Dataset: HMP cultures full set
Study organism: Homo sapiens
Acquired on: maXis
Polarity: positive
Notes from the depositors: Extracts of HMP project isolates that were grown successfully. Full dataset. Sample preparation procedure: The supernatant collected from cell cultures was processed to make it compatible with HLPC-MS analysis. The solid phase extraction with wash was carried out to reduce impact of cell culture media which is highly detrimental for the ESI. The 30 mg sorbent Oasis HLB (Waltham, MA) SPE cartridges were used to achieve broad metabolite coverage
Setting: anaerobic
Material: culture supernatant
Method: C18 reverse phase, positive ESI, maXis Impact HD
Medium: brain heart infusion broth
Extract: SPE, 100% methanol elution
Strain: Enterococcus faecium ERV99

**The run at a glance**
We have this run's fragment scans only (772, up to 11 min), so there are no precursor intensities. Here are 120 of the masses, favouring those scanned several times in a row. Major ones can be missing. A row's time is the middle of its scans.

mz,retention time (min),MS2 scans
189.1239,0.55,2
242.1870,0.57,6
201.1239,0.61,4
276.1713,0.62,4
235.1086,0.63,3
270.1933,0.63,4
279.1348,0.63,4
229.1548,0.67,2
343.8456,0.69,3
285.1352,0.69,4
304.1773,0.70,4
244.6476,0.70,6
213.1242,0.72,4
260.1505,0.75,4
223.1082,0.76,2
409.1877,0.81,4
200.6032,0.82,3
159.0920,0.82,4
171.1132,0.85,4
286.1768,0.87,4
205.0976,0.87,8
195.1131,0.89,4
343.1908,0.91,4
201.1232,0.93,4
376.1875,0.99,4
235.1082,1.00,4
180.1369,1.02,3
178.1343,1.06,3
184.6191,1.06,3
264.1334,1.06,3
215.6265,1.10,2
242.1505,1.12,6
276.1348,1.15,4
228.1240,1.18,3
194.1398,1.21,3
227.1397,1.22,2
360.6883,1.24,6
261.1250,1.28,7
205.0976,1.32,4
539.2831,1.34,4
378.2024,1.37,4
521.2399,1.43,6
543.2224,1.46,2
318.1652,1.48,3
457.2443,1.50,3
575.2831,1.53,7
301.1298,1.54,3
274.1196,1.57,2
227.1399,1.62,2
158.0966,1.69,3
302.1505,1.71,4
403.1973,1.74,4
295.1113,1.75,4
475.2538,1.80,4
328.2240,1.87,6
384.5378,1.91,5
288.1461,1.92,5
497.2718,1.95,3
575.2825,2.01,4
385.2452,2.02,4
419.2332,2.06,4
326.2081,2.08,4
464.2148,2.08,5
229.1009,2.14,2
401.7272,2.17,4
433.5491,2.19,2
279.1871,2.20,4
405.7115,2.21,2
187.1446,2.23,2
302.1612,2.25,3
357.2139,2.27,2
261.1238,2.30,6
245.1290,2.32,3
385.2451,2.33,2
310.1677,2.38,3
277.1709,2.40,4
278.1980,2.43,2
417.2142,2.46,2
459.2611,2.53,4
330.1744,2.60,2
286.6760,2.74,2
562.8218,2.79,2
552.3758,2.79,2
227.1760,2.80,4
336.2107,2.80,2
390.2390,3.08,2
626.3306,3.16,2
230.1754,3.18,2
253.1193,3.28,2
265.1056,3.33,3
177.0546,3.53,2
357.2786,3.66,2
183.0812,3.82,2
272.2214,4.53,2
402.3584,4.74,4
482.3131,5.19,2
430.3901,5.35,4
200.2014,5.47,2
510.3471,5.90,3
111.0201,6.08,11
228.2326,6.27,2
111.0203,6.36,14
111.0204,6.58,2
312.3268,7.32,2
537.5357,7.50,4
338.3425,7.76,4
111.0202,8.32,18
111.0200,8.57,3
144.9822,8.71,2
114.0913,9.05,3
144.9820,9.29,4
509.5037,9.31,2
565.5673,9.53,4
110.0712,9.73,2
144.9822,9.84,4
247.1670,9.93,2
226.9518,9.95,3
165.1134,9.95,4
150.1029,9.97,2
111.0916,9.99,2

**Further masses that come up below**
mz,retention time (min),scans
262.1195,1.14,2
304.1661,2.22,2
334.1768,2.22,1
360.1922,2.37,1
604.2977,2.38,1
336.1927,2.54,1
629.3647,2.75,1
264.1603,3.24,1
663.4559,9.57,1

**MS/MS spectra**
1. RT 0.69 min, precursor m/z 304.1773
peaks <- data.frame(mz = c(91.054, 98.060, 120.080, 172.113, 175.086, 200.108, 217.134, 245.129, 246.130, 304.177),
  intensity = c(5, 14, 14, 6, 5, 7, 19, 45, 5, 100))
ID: Likely N=C(N)NCCCC1NC(=O)C(Cc2ccccc2)NC1=O or a close isomer (C15H21N5O2, [M+H]+). (p = 0.77).
Peaks: 304.177 C15H22N5O2+ precursor; 245.129 C14H17N2O2+ (loss of CH5N3); 217.134 C13H17N2O+ (loss of C2H5N3O); 200.108 C13H14NO+ (loss of C2H8N4O); 175.086 C10H11N2O+ (loss of C5H11N3O); 98.060 C5H8NO+; 91.054 C7H7+

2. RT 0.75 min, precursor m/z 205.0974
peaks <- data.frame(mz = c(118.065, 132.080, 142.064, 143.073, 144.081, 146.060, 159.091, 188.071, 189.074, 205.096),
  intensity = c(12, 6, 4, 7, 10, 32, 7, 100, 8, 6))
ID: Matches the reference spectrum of Tryptophan. Formula C11H12N2O2, ion [M+H]+, structure NC(Cc1c[nH]c2ccccc12)C(=O)O. Alternative with the same formula: O=C(O)CNCc1c[nH]c2ccccc12.
Peaks: 205.096 C11H13N2O2+ precursor; 188.071 C11H10NO2+ (loss of NH3); 159.091 C10H11N2+ (loss of CH2O2); 146.060 C9H8NO+ (loss of C2H5NO); 144.081 C10H10N+ (loss of CH3NO2); 142.064 C10H8N+ (loss of CH5NO2); 132.080 C9H10N+ (loss of C2H3NO2); 118.065 C8H8N+ (loss of C3H5NO2)

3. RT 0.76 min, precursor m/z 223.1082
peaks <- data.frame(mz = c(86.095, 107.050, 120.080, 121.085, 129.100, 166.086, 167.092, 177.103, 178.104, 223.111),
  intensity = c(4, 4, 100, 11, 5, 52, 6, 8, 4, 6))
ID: C11H14N2O3, [M+H]+: Glycyl-L-phenylalanine or an isomer (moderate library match). NCC(=O)NC(Cc1ccccc1)C(=O)O.
Peaks: 177.103 C10H13N2O+ (loss of CH2O2); 166.086 C9H12NO2+ (loss of C2H3NO)

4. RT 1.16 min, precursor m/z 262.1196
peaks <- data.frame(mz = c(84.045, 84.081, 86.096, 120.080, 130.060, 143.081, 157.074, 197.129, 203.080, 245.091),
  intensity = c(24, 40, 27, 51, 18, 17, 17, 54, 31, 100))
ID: Tentatively Glycyl-tryptophan, NCC(=O)NC(Cc1c[nH]c2ccccc12)C(=O)O or a related isomer (C13H15N3O3, [M+H]+). This scan alone may not settle the call. (p = 0.64).
Peaks: 245.091 C13H13N2O3+ (loss of NH3); 203.080 C11H11N2O2+ (loss of C2H5NO); 143.081 C6H11N2O2+ (loss of C7H5NO); 130.060 C4H8N3O2+ (loss of C9H8O); 86.096 C5H12N+ (loss of C8H4N2O3); 84.081 C5H10N+ (loss of C8H6N2O3); 84.045 C4H6NO+ (loss of C9H10N2O2)

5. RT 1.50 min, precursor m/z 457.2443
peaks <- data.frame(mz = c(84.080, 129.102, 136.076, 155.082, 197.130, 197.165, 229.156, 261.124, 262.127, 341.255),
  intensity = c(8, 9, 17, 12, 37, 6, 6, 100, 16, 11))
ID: Tentatively Mabetailiamide, CC(C)C1NC(=O)C2CCCN2C(=O)C(Cc2ccc(O)cc2)NC(=O)C2CCCN2C1=O or a related isomer (C24H32N4O5, [M+H]+). (p = 0.57).
Peaks: 341.255 C22H33N2O+ (loss of C2N2O4); 261.124 C14H17N2O3+ (loss of C10H16N2O2); 197.165 C11H21N2O+; 155.082 C7H11N2O2+; 136.076 C8H10NO+; 129.102 C6H13N2O+; 84.080 C5H10N+

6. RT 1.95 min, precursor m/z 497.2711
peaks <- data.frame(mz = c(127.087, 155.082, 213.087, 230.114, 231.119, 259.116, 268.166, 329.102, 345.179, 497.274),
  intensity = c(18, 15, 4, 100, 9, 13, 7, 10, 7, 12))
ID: Tentatively CCC(C)C(NC(=O)C1CCCN1C(=O)CN)C(=O)N1CCCC1C(=O)NC(CC(N)=O)C(=O)O or a related isomer (C22H36N6O7, [M+H]+). (p = 0.52).
Peaks: 497.274 C22H37N6O7+ precursor; 345.179 C19H25N2O4+ (loss of C3H12N4O3); 230.114 C9H16N3O4+; 155.082 C7H11N2O2+; 127.087 C6H11N2O+

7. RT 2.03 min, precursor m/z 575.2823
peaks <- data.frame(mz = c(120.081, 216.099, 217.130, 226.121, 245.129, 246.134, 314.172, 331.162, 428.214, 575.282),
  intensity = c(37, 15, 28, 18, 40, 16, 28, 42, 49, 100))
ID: Likely NC(=O)CCC(NC(=O)C1CCCN1C(=O)C1CCCN1C(=O)C(N)Cc1ccccc1)C(=O)NC(CO)C(=O)O or a close isomer (C27H38N6O8, [M+H]+). (p = 0.73).
Peaks: 575.282 C27H39N6O8+ precursor; 245.129 C14H17N2O2+; 226.121 C15H16NO+

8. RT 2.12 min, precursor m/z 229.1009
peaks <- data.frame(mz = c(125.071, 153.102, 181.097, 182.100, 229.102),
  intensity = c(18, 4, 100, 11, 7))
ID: Tentatively cyclo(methionylpropyl), CSCCC1NC(=O)C2CCCN2C1=O or a related isomer (C10H16N2O2S, [M+H]+). (p = 0.60).
Peaks: 229.102 C10H17N2O2S+ precursor; 181.097 C9H13N2O2+ (loss of CH4S); 153.102 C8H13N2O+ (loss of C2H4OS); 125.071 C6H9N2O+ (loss of C4H8OS)

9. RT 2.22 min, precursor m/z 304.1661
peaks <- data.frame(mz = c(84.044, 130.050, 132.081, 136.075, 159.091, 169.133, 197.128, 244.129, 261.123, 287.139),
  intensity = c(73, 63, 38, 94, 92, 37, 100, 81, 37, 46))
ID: Tentatively Val-trp, CC(C)C(N)C(=O)NC(Cc1c[nH]c2ccccc12)C(=O)O or a related isomer (C16H21N3O3, [M+H]+). (p = 0.69). Likely class: Carboxylic acids and derivatives.
Candidates for C16H21N3O3 [M+H]+, with the chance of each: Val-trp, CC(C)C(N)C(=O)NC(Cc1c[nH]c2ccccc12)C(=O)O 0.20; tryptophylvaline, CC(C)C(NC(=O)C(N)Cc1c[nH]c2ccccc12)C(=O)O 0.17; something else 0.63
Peaks: 287.139 C16H19N2O3+ (loss of NH3); 261.123 C14H17N2O3+ (loss of C2H5N); 197.128 C10H17N2O2+ (loss of C6H5NO); 169.133 C9H17N2O+ (loss of C7H5NO2); 159.091 C10H11N2+ (loss of C6H11NO3); 136.075 C8H10NO+ (loss of C8H12N2O2); 132.081 C9H10N+ (loss of C7H12N2O3); 130.050 C5H8NO3+ (loss of C11H14N2); 84.044 C4H6NO+

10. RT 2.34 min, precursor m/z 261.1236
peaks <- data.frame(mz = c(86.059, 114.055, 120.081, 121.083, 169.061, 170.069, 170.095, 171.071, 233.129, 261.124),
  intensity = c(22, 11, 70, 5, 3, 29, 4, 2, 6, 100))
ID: Tentative: cyclo(Phe-4-Hyp) (C14H16N2O3, [M+H]+), O=C1NC(Cc2ccccc2)C(=O)N2CC(O)CC12, or a close isomer.
Peaks: 261.124 C14H17N2O3+ precursor; 233.129 C13H17N2O2+ (loss of CO); 170.069 C7H10N2O3+•; 114.055 C5H8NO2+ (loss of C9H9NO)

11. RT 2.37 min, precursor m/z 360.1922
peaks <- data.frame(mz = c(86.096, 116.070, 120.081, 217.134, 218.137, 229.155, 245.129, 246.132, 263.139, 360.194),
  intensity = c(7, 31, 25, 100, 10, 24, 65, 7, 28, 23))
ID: Likely Pro-Phe-Pro, O=C(NC(Cc1ccccc1)C(=O)N1CCCC1C(=O)O)C1CCCN1 or a close isomer (C19H25N3O4, [M+H]+). (p = 0.74).
Peaks: 360.194 C19H26N3O4+ precursor; 263.139 C14H19N2O3+ (loss of C5H7NO); 245.129 C14H17N2O2+ (loss of C5H9NO2); 229.155 C11H21N2O3+ (loss of C8H5NO); 217.134 C13H17N2O+ (loss of C6H9NO3); 116.070 C5H10NO2+; 86.096 C5H12N+

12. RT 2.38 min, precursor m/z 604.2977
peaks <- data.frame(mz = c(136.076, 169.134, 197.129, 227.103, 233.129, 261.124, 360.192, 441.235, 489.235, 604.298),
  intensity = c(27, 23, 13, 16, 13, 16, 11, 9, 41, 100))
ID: Likely beta-casochemotide-1, CC(C)C(NC(=O)C1CCCN1C(=O)C(N)Cc1ccc(O)cc1)C(=O)NC(CCC(=O)O)C(=O)N1CCCC1C(=O)O or a close isomer (C29H41N5O9, [M+H]+). (p = 0.76).
Peaks: 604.298 C29H42N5O9+ precursor; 489.235 C24H33N4O7+ (loss of C5H9NO2); 261.124 C14H17N2O3+; 233.129 C13H17N2O2+; 227.103 C10H15N2O4+; 197.129 C10H17N2O2+; 169.134 C9H17N2O+; 136.076 C8H10NO+

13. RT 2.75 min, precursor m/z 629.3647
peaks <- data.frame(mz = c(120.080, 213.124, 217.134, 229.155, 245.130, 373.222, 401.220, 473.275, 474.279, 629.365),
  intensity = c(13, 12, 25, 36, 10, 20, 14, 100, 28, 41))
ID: Tentatively CCC(C)C(NC(=O)C1CCCN1C(=O)C(Cc1ccccc1)NC(=O)C1CCCN1C(=O)CN)C(=O)NC(C(=O)O)C(C)C or a related isomer (C32H48N6O7, [M+H]+). (p = 0.51). Likely class: Polypeptides. This scan alone may not settle the call.
Candidates for C32H48N6O7 [M+H]+, with the chance of each: CCC(C)C(NC(=O)C1CCCN1C(=O)C(Cc1ccccc1)NC(=O)C1CCCN1C(=O)CN)C(=O)NC(C(=O)O)C(C)C 0.34; CC(C)CC(NC(=O)C1CCCN1C(=O)C(Cc1ccccc1)NC(=O)C1CCCN1C(=O)CN)C(=O)NC(C(=O)O)C(C)C (in silico) 0.06; something else 0.60
Peaks: 629.365 C32H49N6O7+ precursor; 473.275 C25H37N4O5+ (loss of C7H12N2O2); 401.220 C23H31NO5+•; 245.130 C14H17N2O2+; 229.155 C11H21N2O3+; 217.134 C13H17N2O+; 213.124 C10H17N2O3+

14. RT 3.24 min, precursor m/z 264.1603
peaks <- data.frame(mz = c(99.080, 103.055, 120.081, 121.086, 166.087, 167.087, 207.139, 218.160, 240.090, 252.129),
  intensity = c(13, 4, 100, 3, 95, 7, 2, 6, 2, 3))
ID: [M+H]+, C15H21NO3, CCCCCC(=O)NC(Cc1ccccc1)C(=O)O, Phe-C6:0 [level 2] No standard was run, so an isomer is possible.
Peaks: 166.087 C9H12NO2+ from *NC(Cc1ccccc1)C(=O)O; 103.055 C8H7+ (loss of C7H15NO3); 99.080 C6H11O+ from *C(=O)CCCCC

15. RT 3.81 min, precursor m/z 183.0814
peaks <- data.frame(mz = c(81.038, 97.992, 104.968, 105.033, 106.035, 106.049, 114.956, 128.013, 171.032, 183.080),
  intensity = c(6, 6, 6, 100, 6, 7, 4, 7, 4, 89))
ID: Likely Benzophenone, O=C(c1ccccc1)c1ccccc1 (C13H10O, [M+H]+). This scan alone may not settle the call. (p = 0.85).
Candidates for C13H10O [M+H]+, with the chance of each: Benzophenone, O=C(c1ccccc1)c1ccccc1 0.85; something else 0.15
Peaks: 183.080 C13H11O+ precursor; 105.033 C7H5O+ benzoyl

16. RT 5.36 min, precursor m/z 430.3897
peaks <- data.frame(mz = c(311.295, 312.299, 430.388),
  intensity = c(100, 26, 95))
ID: Tentatively bis(2-hydroxyethyl)-methyl-(2-octadecanoyloxyethyl)azanium, CCCCCCCCCCCCCCCCCC(=O)OCC[N+](C)(CCO)CCO or a related isomer (C25H52NO4, [M]+). (p = 0.62).
Peaks: 430.388 C25H52NO4+ precursor; 311.295 C20H39O2+ (loss of C5H13NO2)

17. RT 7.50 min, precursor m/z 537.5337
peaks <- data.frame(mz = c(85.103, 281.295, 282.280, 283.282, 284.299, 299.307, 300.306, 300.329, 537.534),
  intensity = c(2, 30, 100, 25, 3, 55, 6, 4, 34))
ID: Tentatively N-[2-(hexadecanoylamino)ethyl]hexadecanamide, CCCCCCCCCCCCCCCC(=O)NCCNC(=O)CCCCCCCCCCCCCCC or a related isomer (C34H68N2O2, [M+H]+). (p = 0.67).
Peaks: 537.534 C34H69N2O2+ precursor; 299.307 C18H39N2O+; 282.280 C18H36NO+; 281.295 C18H37N2+

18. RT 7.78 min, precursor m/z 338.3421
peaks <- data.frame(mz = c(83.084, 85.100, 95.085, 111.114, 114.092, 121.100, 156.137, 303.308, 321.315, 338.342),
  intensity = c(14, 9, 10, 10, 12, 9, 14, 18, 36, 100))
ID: Likely the lipid FA 22:1 amide (C22H43NO, [M+H]+).

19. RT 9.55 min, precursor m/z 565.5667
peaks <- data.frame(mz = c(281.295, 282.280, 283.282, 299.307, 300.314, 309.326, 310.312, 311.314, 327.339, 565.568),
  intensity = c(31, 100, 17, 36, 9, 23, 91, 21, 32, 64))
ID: Likely N-[2-(hexadecanoylamino)ethyl]octadecanamide, CCCCCCCCCCCCCCCCCC(=O)NCCNC(=O)CCCCCCCCCCCCCCC or a close isomer (C36H72N2O2, [M+H]+). (p = 0.73).
Peaks: 565.568 C36H73N2O2+ precursor; 310.312 C20H40NO+; 309.326 C20H41N2+; 299.307 C18H39N2O+; 282.280 C18H36NO+; 281.295 C18H37N2+

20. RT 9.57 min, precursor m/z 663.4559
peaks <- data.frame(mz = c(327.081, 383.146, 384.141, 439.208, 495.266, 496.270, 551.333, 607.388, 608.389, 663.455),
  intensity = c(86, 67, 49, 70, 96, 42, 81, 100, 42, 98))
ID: Tentatively Tris(2,4-di-tert-butylphenyl)phosphate, CC(C)(C)c1ccc(OP(=O)(Oc2ccc(C(C)(C)C)cc2C(C)(C)C)Oc2ccc(C(C)(C)C)cc2C(C)(C)C)c(C(C)(C)C)c1 (C42H63O4P, [M+H]+).

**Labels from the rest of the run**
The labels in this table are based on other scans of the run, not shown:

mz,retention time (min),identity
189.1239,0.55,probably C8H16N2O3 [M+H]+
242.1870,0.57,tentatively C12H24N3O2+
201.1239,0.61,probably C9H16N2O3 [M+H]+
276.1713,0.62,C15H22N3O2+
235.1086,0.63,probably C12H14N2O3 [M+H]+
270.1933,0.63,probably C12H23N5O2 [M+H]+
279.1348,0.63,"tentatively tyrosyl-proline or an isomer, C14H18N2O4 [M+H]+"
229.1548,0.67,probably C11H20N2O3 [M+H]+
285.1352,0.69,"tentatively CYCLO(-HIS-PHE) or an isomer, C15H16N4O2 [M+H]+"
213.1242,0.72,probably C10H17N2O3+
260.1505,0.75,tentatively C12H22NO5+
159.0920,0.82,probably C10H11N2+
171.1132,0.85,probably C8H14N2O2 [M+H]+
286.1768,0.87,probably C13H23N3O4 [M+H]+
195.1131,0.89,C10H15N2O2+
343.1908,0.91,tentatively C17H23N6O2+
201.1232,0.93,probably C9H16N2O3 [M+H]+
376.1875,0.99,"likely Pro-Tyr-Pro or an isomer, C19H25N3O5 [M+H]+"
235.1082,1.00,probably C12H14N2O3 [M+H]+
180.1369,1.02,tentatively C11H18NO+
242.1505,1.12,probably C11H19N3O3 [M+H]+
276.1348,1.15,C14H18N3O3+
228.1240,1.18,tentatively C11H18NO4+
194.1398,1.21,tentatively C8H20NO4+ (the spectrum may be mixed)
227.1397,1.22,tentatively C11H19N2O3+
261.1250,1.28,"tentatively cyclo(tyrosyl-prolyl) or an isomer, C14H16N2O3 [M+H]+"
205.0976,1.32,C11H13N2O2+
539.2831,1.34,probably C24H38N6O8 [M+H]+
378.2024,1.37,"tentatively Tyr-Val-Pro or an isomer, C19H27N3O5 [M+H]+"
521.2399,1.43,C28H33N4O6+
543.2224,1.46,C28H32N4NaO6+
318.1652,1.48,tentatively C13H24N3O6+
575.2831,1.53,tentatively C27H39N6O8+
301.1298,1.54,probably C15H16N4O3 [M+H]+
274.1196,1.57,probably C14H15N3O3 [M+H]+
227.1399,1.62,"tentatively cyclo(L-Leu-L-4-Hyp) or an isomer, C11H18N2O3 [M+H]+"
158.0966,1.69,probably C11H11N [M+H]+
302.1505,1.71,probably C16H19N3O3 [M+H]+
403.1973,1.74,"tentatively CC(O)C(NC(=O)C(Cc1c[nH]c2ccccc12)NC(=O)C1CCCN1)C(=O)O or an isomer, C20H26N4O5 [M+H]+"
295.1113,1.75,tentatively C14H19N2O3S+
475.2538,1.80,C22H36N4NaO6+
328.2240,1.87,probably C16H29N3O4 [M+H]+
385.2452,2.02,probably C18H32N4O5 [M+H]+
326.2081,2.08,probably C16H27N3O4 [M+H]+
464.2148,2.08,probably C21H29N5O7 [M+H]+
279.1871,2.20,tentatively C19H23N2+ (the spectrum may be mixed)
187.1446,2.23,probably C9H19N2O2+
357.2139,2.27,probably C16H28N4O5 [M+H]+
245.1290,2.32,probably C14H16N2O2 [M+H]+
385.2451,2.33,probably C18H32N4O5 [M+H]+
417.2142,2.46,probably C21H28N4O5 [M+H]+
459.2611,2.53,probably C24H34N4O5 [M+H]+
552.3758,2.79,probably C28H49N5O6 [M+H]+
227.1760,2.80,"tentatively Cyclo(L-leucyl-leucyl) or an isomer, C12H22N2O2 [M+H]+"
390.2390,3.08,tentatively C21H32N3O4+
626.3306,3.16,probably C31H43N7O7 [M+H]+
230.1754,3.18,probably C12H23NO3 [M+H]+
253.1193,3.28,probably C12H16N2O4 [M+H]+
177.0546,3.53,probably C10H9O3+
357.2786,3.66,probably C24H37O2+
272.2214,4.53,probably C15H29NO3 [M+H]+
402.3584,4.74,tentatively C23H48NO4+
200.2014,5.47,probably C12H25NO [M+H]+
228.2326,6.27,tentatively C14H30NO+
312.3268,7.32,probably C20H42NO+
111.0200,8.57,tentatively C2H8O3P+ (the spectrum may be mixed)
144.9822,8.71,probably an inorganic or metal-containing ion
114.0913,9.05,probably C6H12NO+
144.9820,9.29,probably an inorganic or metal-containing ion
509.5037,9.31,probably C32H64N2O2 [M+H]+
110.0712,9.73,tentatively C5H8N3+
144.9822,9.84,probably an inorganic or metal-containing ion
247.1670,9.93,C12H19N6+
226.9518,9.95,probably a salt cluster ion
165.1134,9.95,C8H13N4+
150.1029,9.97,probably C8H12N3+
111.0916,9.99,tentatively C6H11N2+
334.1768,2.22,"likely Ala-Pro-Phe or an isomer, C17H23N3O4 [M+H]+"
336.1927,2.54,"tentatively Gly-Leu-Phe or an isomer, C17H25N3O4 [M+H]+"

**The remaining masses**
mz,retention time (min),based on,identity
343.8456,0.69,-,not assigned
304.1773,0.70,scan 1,"likely N=C(N)NCCCC1NC(=O)C(Cc2ccccc2)NC1=O or an isomer, C15H21N5O2 [M+H]+"
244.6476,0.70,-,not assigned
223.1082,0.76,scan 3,"tentatively Glycyl-L-phenylalanine or an isomer, C11H14N2O3 [M+H]+"
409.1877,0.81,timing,probably [2M+H]+ of the molecule that gives 205.0976 (putatively Tryptophan or an isomer)
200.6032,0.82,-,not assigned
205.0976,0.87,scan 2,"putatively Tryptophan or an isomer, C11H12N2O2 [M+H]+"
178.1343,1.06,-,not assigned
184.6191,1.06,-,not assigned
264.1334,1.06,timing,probably [M+Na]+ of the molecule that gives 242.1505 (C11H19N3O3)
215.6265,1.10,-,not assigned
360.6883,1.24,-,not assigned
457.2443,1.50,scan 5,"tentatively Mabetailiamide or an isomer, C24H32N4O5 [M+H]+"
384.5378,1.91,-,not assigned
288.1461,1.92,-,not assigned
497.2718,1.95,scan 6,"tentatively CCC(C)C(NC(=O)C1CCCN1C(=O)CN)C(=O)N1CCCC1C(=O)NC(CC(N)=O)C(=O)O or an isomer, C22H36N6O7 [M+H]+"
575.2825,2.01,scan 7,"likely NC(=O)CCC(NC(=O)C1CCCN1C(=O)C1CCCN1C(=O)C(N)Cc1ccccc1)C(=O)NC(CO)C(=O)O or an isomer, C27H38N6O8 [M+H]+"
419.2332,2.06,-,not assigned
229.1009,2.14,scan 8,"tentatively cyclo(methionylpropyl) or an isomer, C10H16N2O2S [M+H]+"
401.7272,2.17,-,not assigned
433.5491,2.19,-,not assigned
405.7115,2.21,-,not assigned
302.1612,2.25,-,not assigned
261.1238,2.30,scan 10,"tentatively cyclo(Phe-4-Hyp) or an isomer, C14H16N2O3 [M+H]+"
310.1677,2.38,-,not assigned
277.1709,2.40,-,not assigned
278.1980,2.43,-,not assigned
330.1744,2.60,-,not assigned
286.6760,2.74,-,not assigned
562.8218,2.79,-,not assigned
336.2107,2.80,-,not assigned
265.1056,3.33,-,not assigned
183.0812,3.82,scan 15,"likely Benzophenone, C13H10O [M+H]+, usually a lab contaminant"
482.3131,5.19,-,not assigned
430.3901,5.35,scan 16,"tentatively bis(2-hydroxyethyl)-methyl-(2-octadecanoyloxyethyl)azanium or an isomer, C25H52NO4 [M]+, usually a lab contaminant"
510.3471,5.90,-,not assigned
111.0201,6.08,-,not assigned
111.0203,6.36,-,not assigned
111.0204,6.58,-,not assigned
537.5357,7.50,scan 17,"tentatively N-[2-(hexadecanoylamino)ethyl]hexadecanamide or an isomer, C34H68N2O2 [M+H]+, usually a lab contaminant"
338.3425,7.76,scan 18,"likely FA 22:1 amide, C22H43NO [M+H]+, usually a lab contaminant"
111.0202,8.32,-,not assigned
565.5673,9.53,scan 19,"likely N-[2-(hexadecanoylamino)ethyl]octadecanamide or an isomer, C36H72N2O2 [M+H]+, usually a lab contaminant"
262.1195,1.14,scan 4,"tentatively Glycyl-tryptophan or an isomer, C13H15N3O3 [M+H]+"
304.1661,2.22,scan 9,"tentatively Val-trp or an isomer, C16H21N3O3 [M+H]+"
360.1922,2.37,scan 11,"likely Pro-Phe-Pro or an isomer, C19H25N3O4 [M+H]+"
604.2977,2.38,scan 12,"likely beta-casochemotide-1 or an isomer, C29H41N5O9 [M+H]+"
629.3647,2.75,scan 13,"tentatively CCC(C)C(NC(=O)C1CCCN1C(=O)C(Cc1ccccc1)NC(=O)C1CCCN1C(=O)CN)C(=O)NC(C(=O)O)C(C)C or an isomer, C32H48N6O7 [M+H]+"
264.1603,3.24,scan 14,"putatively Phe-C6:0, C15H21NO3 [M+H]+"
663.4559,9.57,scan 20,"tentatively Tris(2,4-di-tert-butylphenyl)phosphate, C42H63O4P [M+H]+, usually a lab contaminant"

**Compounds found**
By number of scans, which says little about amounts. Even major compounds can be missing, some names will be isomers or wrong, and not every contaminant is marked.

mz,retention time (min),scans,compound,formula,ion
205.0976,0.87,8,putatively Tryptophan or an isomer,C11H12N2O2,[M+H]+
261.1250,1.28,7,tentatively cyclo(tyrosyl-prolyl) or an isomer,C14H16N2O3,[M+H]+
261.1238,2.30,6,tentatively cyclo(Phe-4-Hyp) or an isomer,C14H16N2O3,[M+H]+
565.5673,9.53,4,"likely N-[2-(hexadecanoylamino)ethyl]octadecanamide or an isomer, usually a lab contaminant",C36H72N2O2,[M+H]+
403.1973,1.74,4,tentatively CC(O)C(NC(=O)C(Cc1c[nH]c2ccccc12)NC(=O)C1CCCN1)C(=O)O or an isomer,C20H26N4O5,[M+H]+
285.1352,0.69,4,tentatively CYCLO(-HIS-PHE) or an isomer,C15H16N4O2,[M+H]+
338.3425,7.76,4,"likely FA 22:1 amide, usually a lab contaminant",C22H43NO,[M+H]+
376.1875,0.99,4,likely Pro-Tyr-Pro or an isomer,C19H25N3O5,[M+H]+
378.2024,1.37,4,tentatively Tyr-Val-Pro or an isomer,C19H27N3O5,[M+H]+
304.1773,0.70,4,likely N=C(N)NCCCC1NC(=O)C(Cc2ccccc2)NC1=O or an isomer,C15H21N5O2,[M+H]+
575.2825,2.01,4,likely NC(=O)CCC(NC(=O)C1CCCN1C(=O)C1CCCN1C(=O)C(N)Cc1ccccc1)C(=O)NC(CO)C(=O)O or an isomer,C27H38N6O8,[M+H]+
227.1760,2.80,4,tentatively Cyclo(L-leucyl-leucyl) or an isomer,C12H22N2O2,[M+H]+
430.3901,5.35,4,"tentatively bis(2-hydroxyethyl)-methyl-(2-octadecanoyloxyethyl)azanium or an isomer, usually a lab contaminant",C25H52NO4,[M]+
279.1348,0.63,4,tentatively tyrosyl-proline or an isomer,C14H18N2O4,[M+H]+
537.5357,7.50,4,"tentatively N-[2-(hexadecanoylamino)ethyl]hexadecanamide or an isomer, usually a lab contaminant",C34H68N2O2,[M+H]+
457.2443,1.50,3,tentatively Mabetailiamide or an isomer,C24H32N4O5,[M+H]+
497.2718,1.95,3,tentatively CCC(C)C(NC(=O)C1CCCN1C(=O)CN)C(=O)N1CCCC1C(=O)NC(CC(N)=O)C(=O)O or an isomer,C22H36N6O7,[M+H]+
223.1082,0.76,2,tentatively Glycyl-L-phenylalanine or an isomer,C11H14N2O3,[M+H]+
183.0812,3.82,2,"likely Benzophenone, usually a lab contaminant",C13H10O,[M+H]+
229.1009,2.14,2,tentatively cyclo(methionylpropyl) or an isomer,C10H16N2O2S,[M+H]+
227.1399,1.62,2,tentatively cyclo(L-Leu-L-4-Hyp) or an isomer,C11H18N2O3,[M+H]+
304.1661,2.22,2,tentatively Val-trp or an isomer,C16H21N3O3,[M+H]+
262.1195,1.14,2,tentatively Glycyl-tryptophan or an isomer,C13H15N3O3,[M+H]+
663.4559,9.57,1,"tentatively Tris(2,4-di-tert-butylphenyl)phosphate, usually a lab contaminant",C42H63O4P,[M+H]+
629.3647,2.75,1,tentatively CCC(C)C(NC(=O)C1CCCN1C(=O)C(Cc1ccccc1)NC(=O)C1CCCN1C(=O)CN)C(=O)NC(C(=O)O)C(C)C or an isomer,C32H48N6O7,[M+H]+
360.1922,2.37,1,likely Pro-Phe-Pro or an isomer,C19H25N3O4,[M+H]+
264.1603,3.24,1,putatively Phe-C6:0,C15H21NO3,[M+H]+
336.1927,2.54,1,tentatively Gly-Leu-Phe or an isomer,C17H25N3O4,[M+H]+
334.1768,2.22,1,likely Ala-Pro-Phe or an isomer,C17H23N3O4,[M+H]+
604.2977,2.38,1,likely beta-casochemotide-1 or an isomer,C29H41N5O9,[M+H]+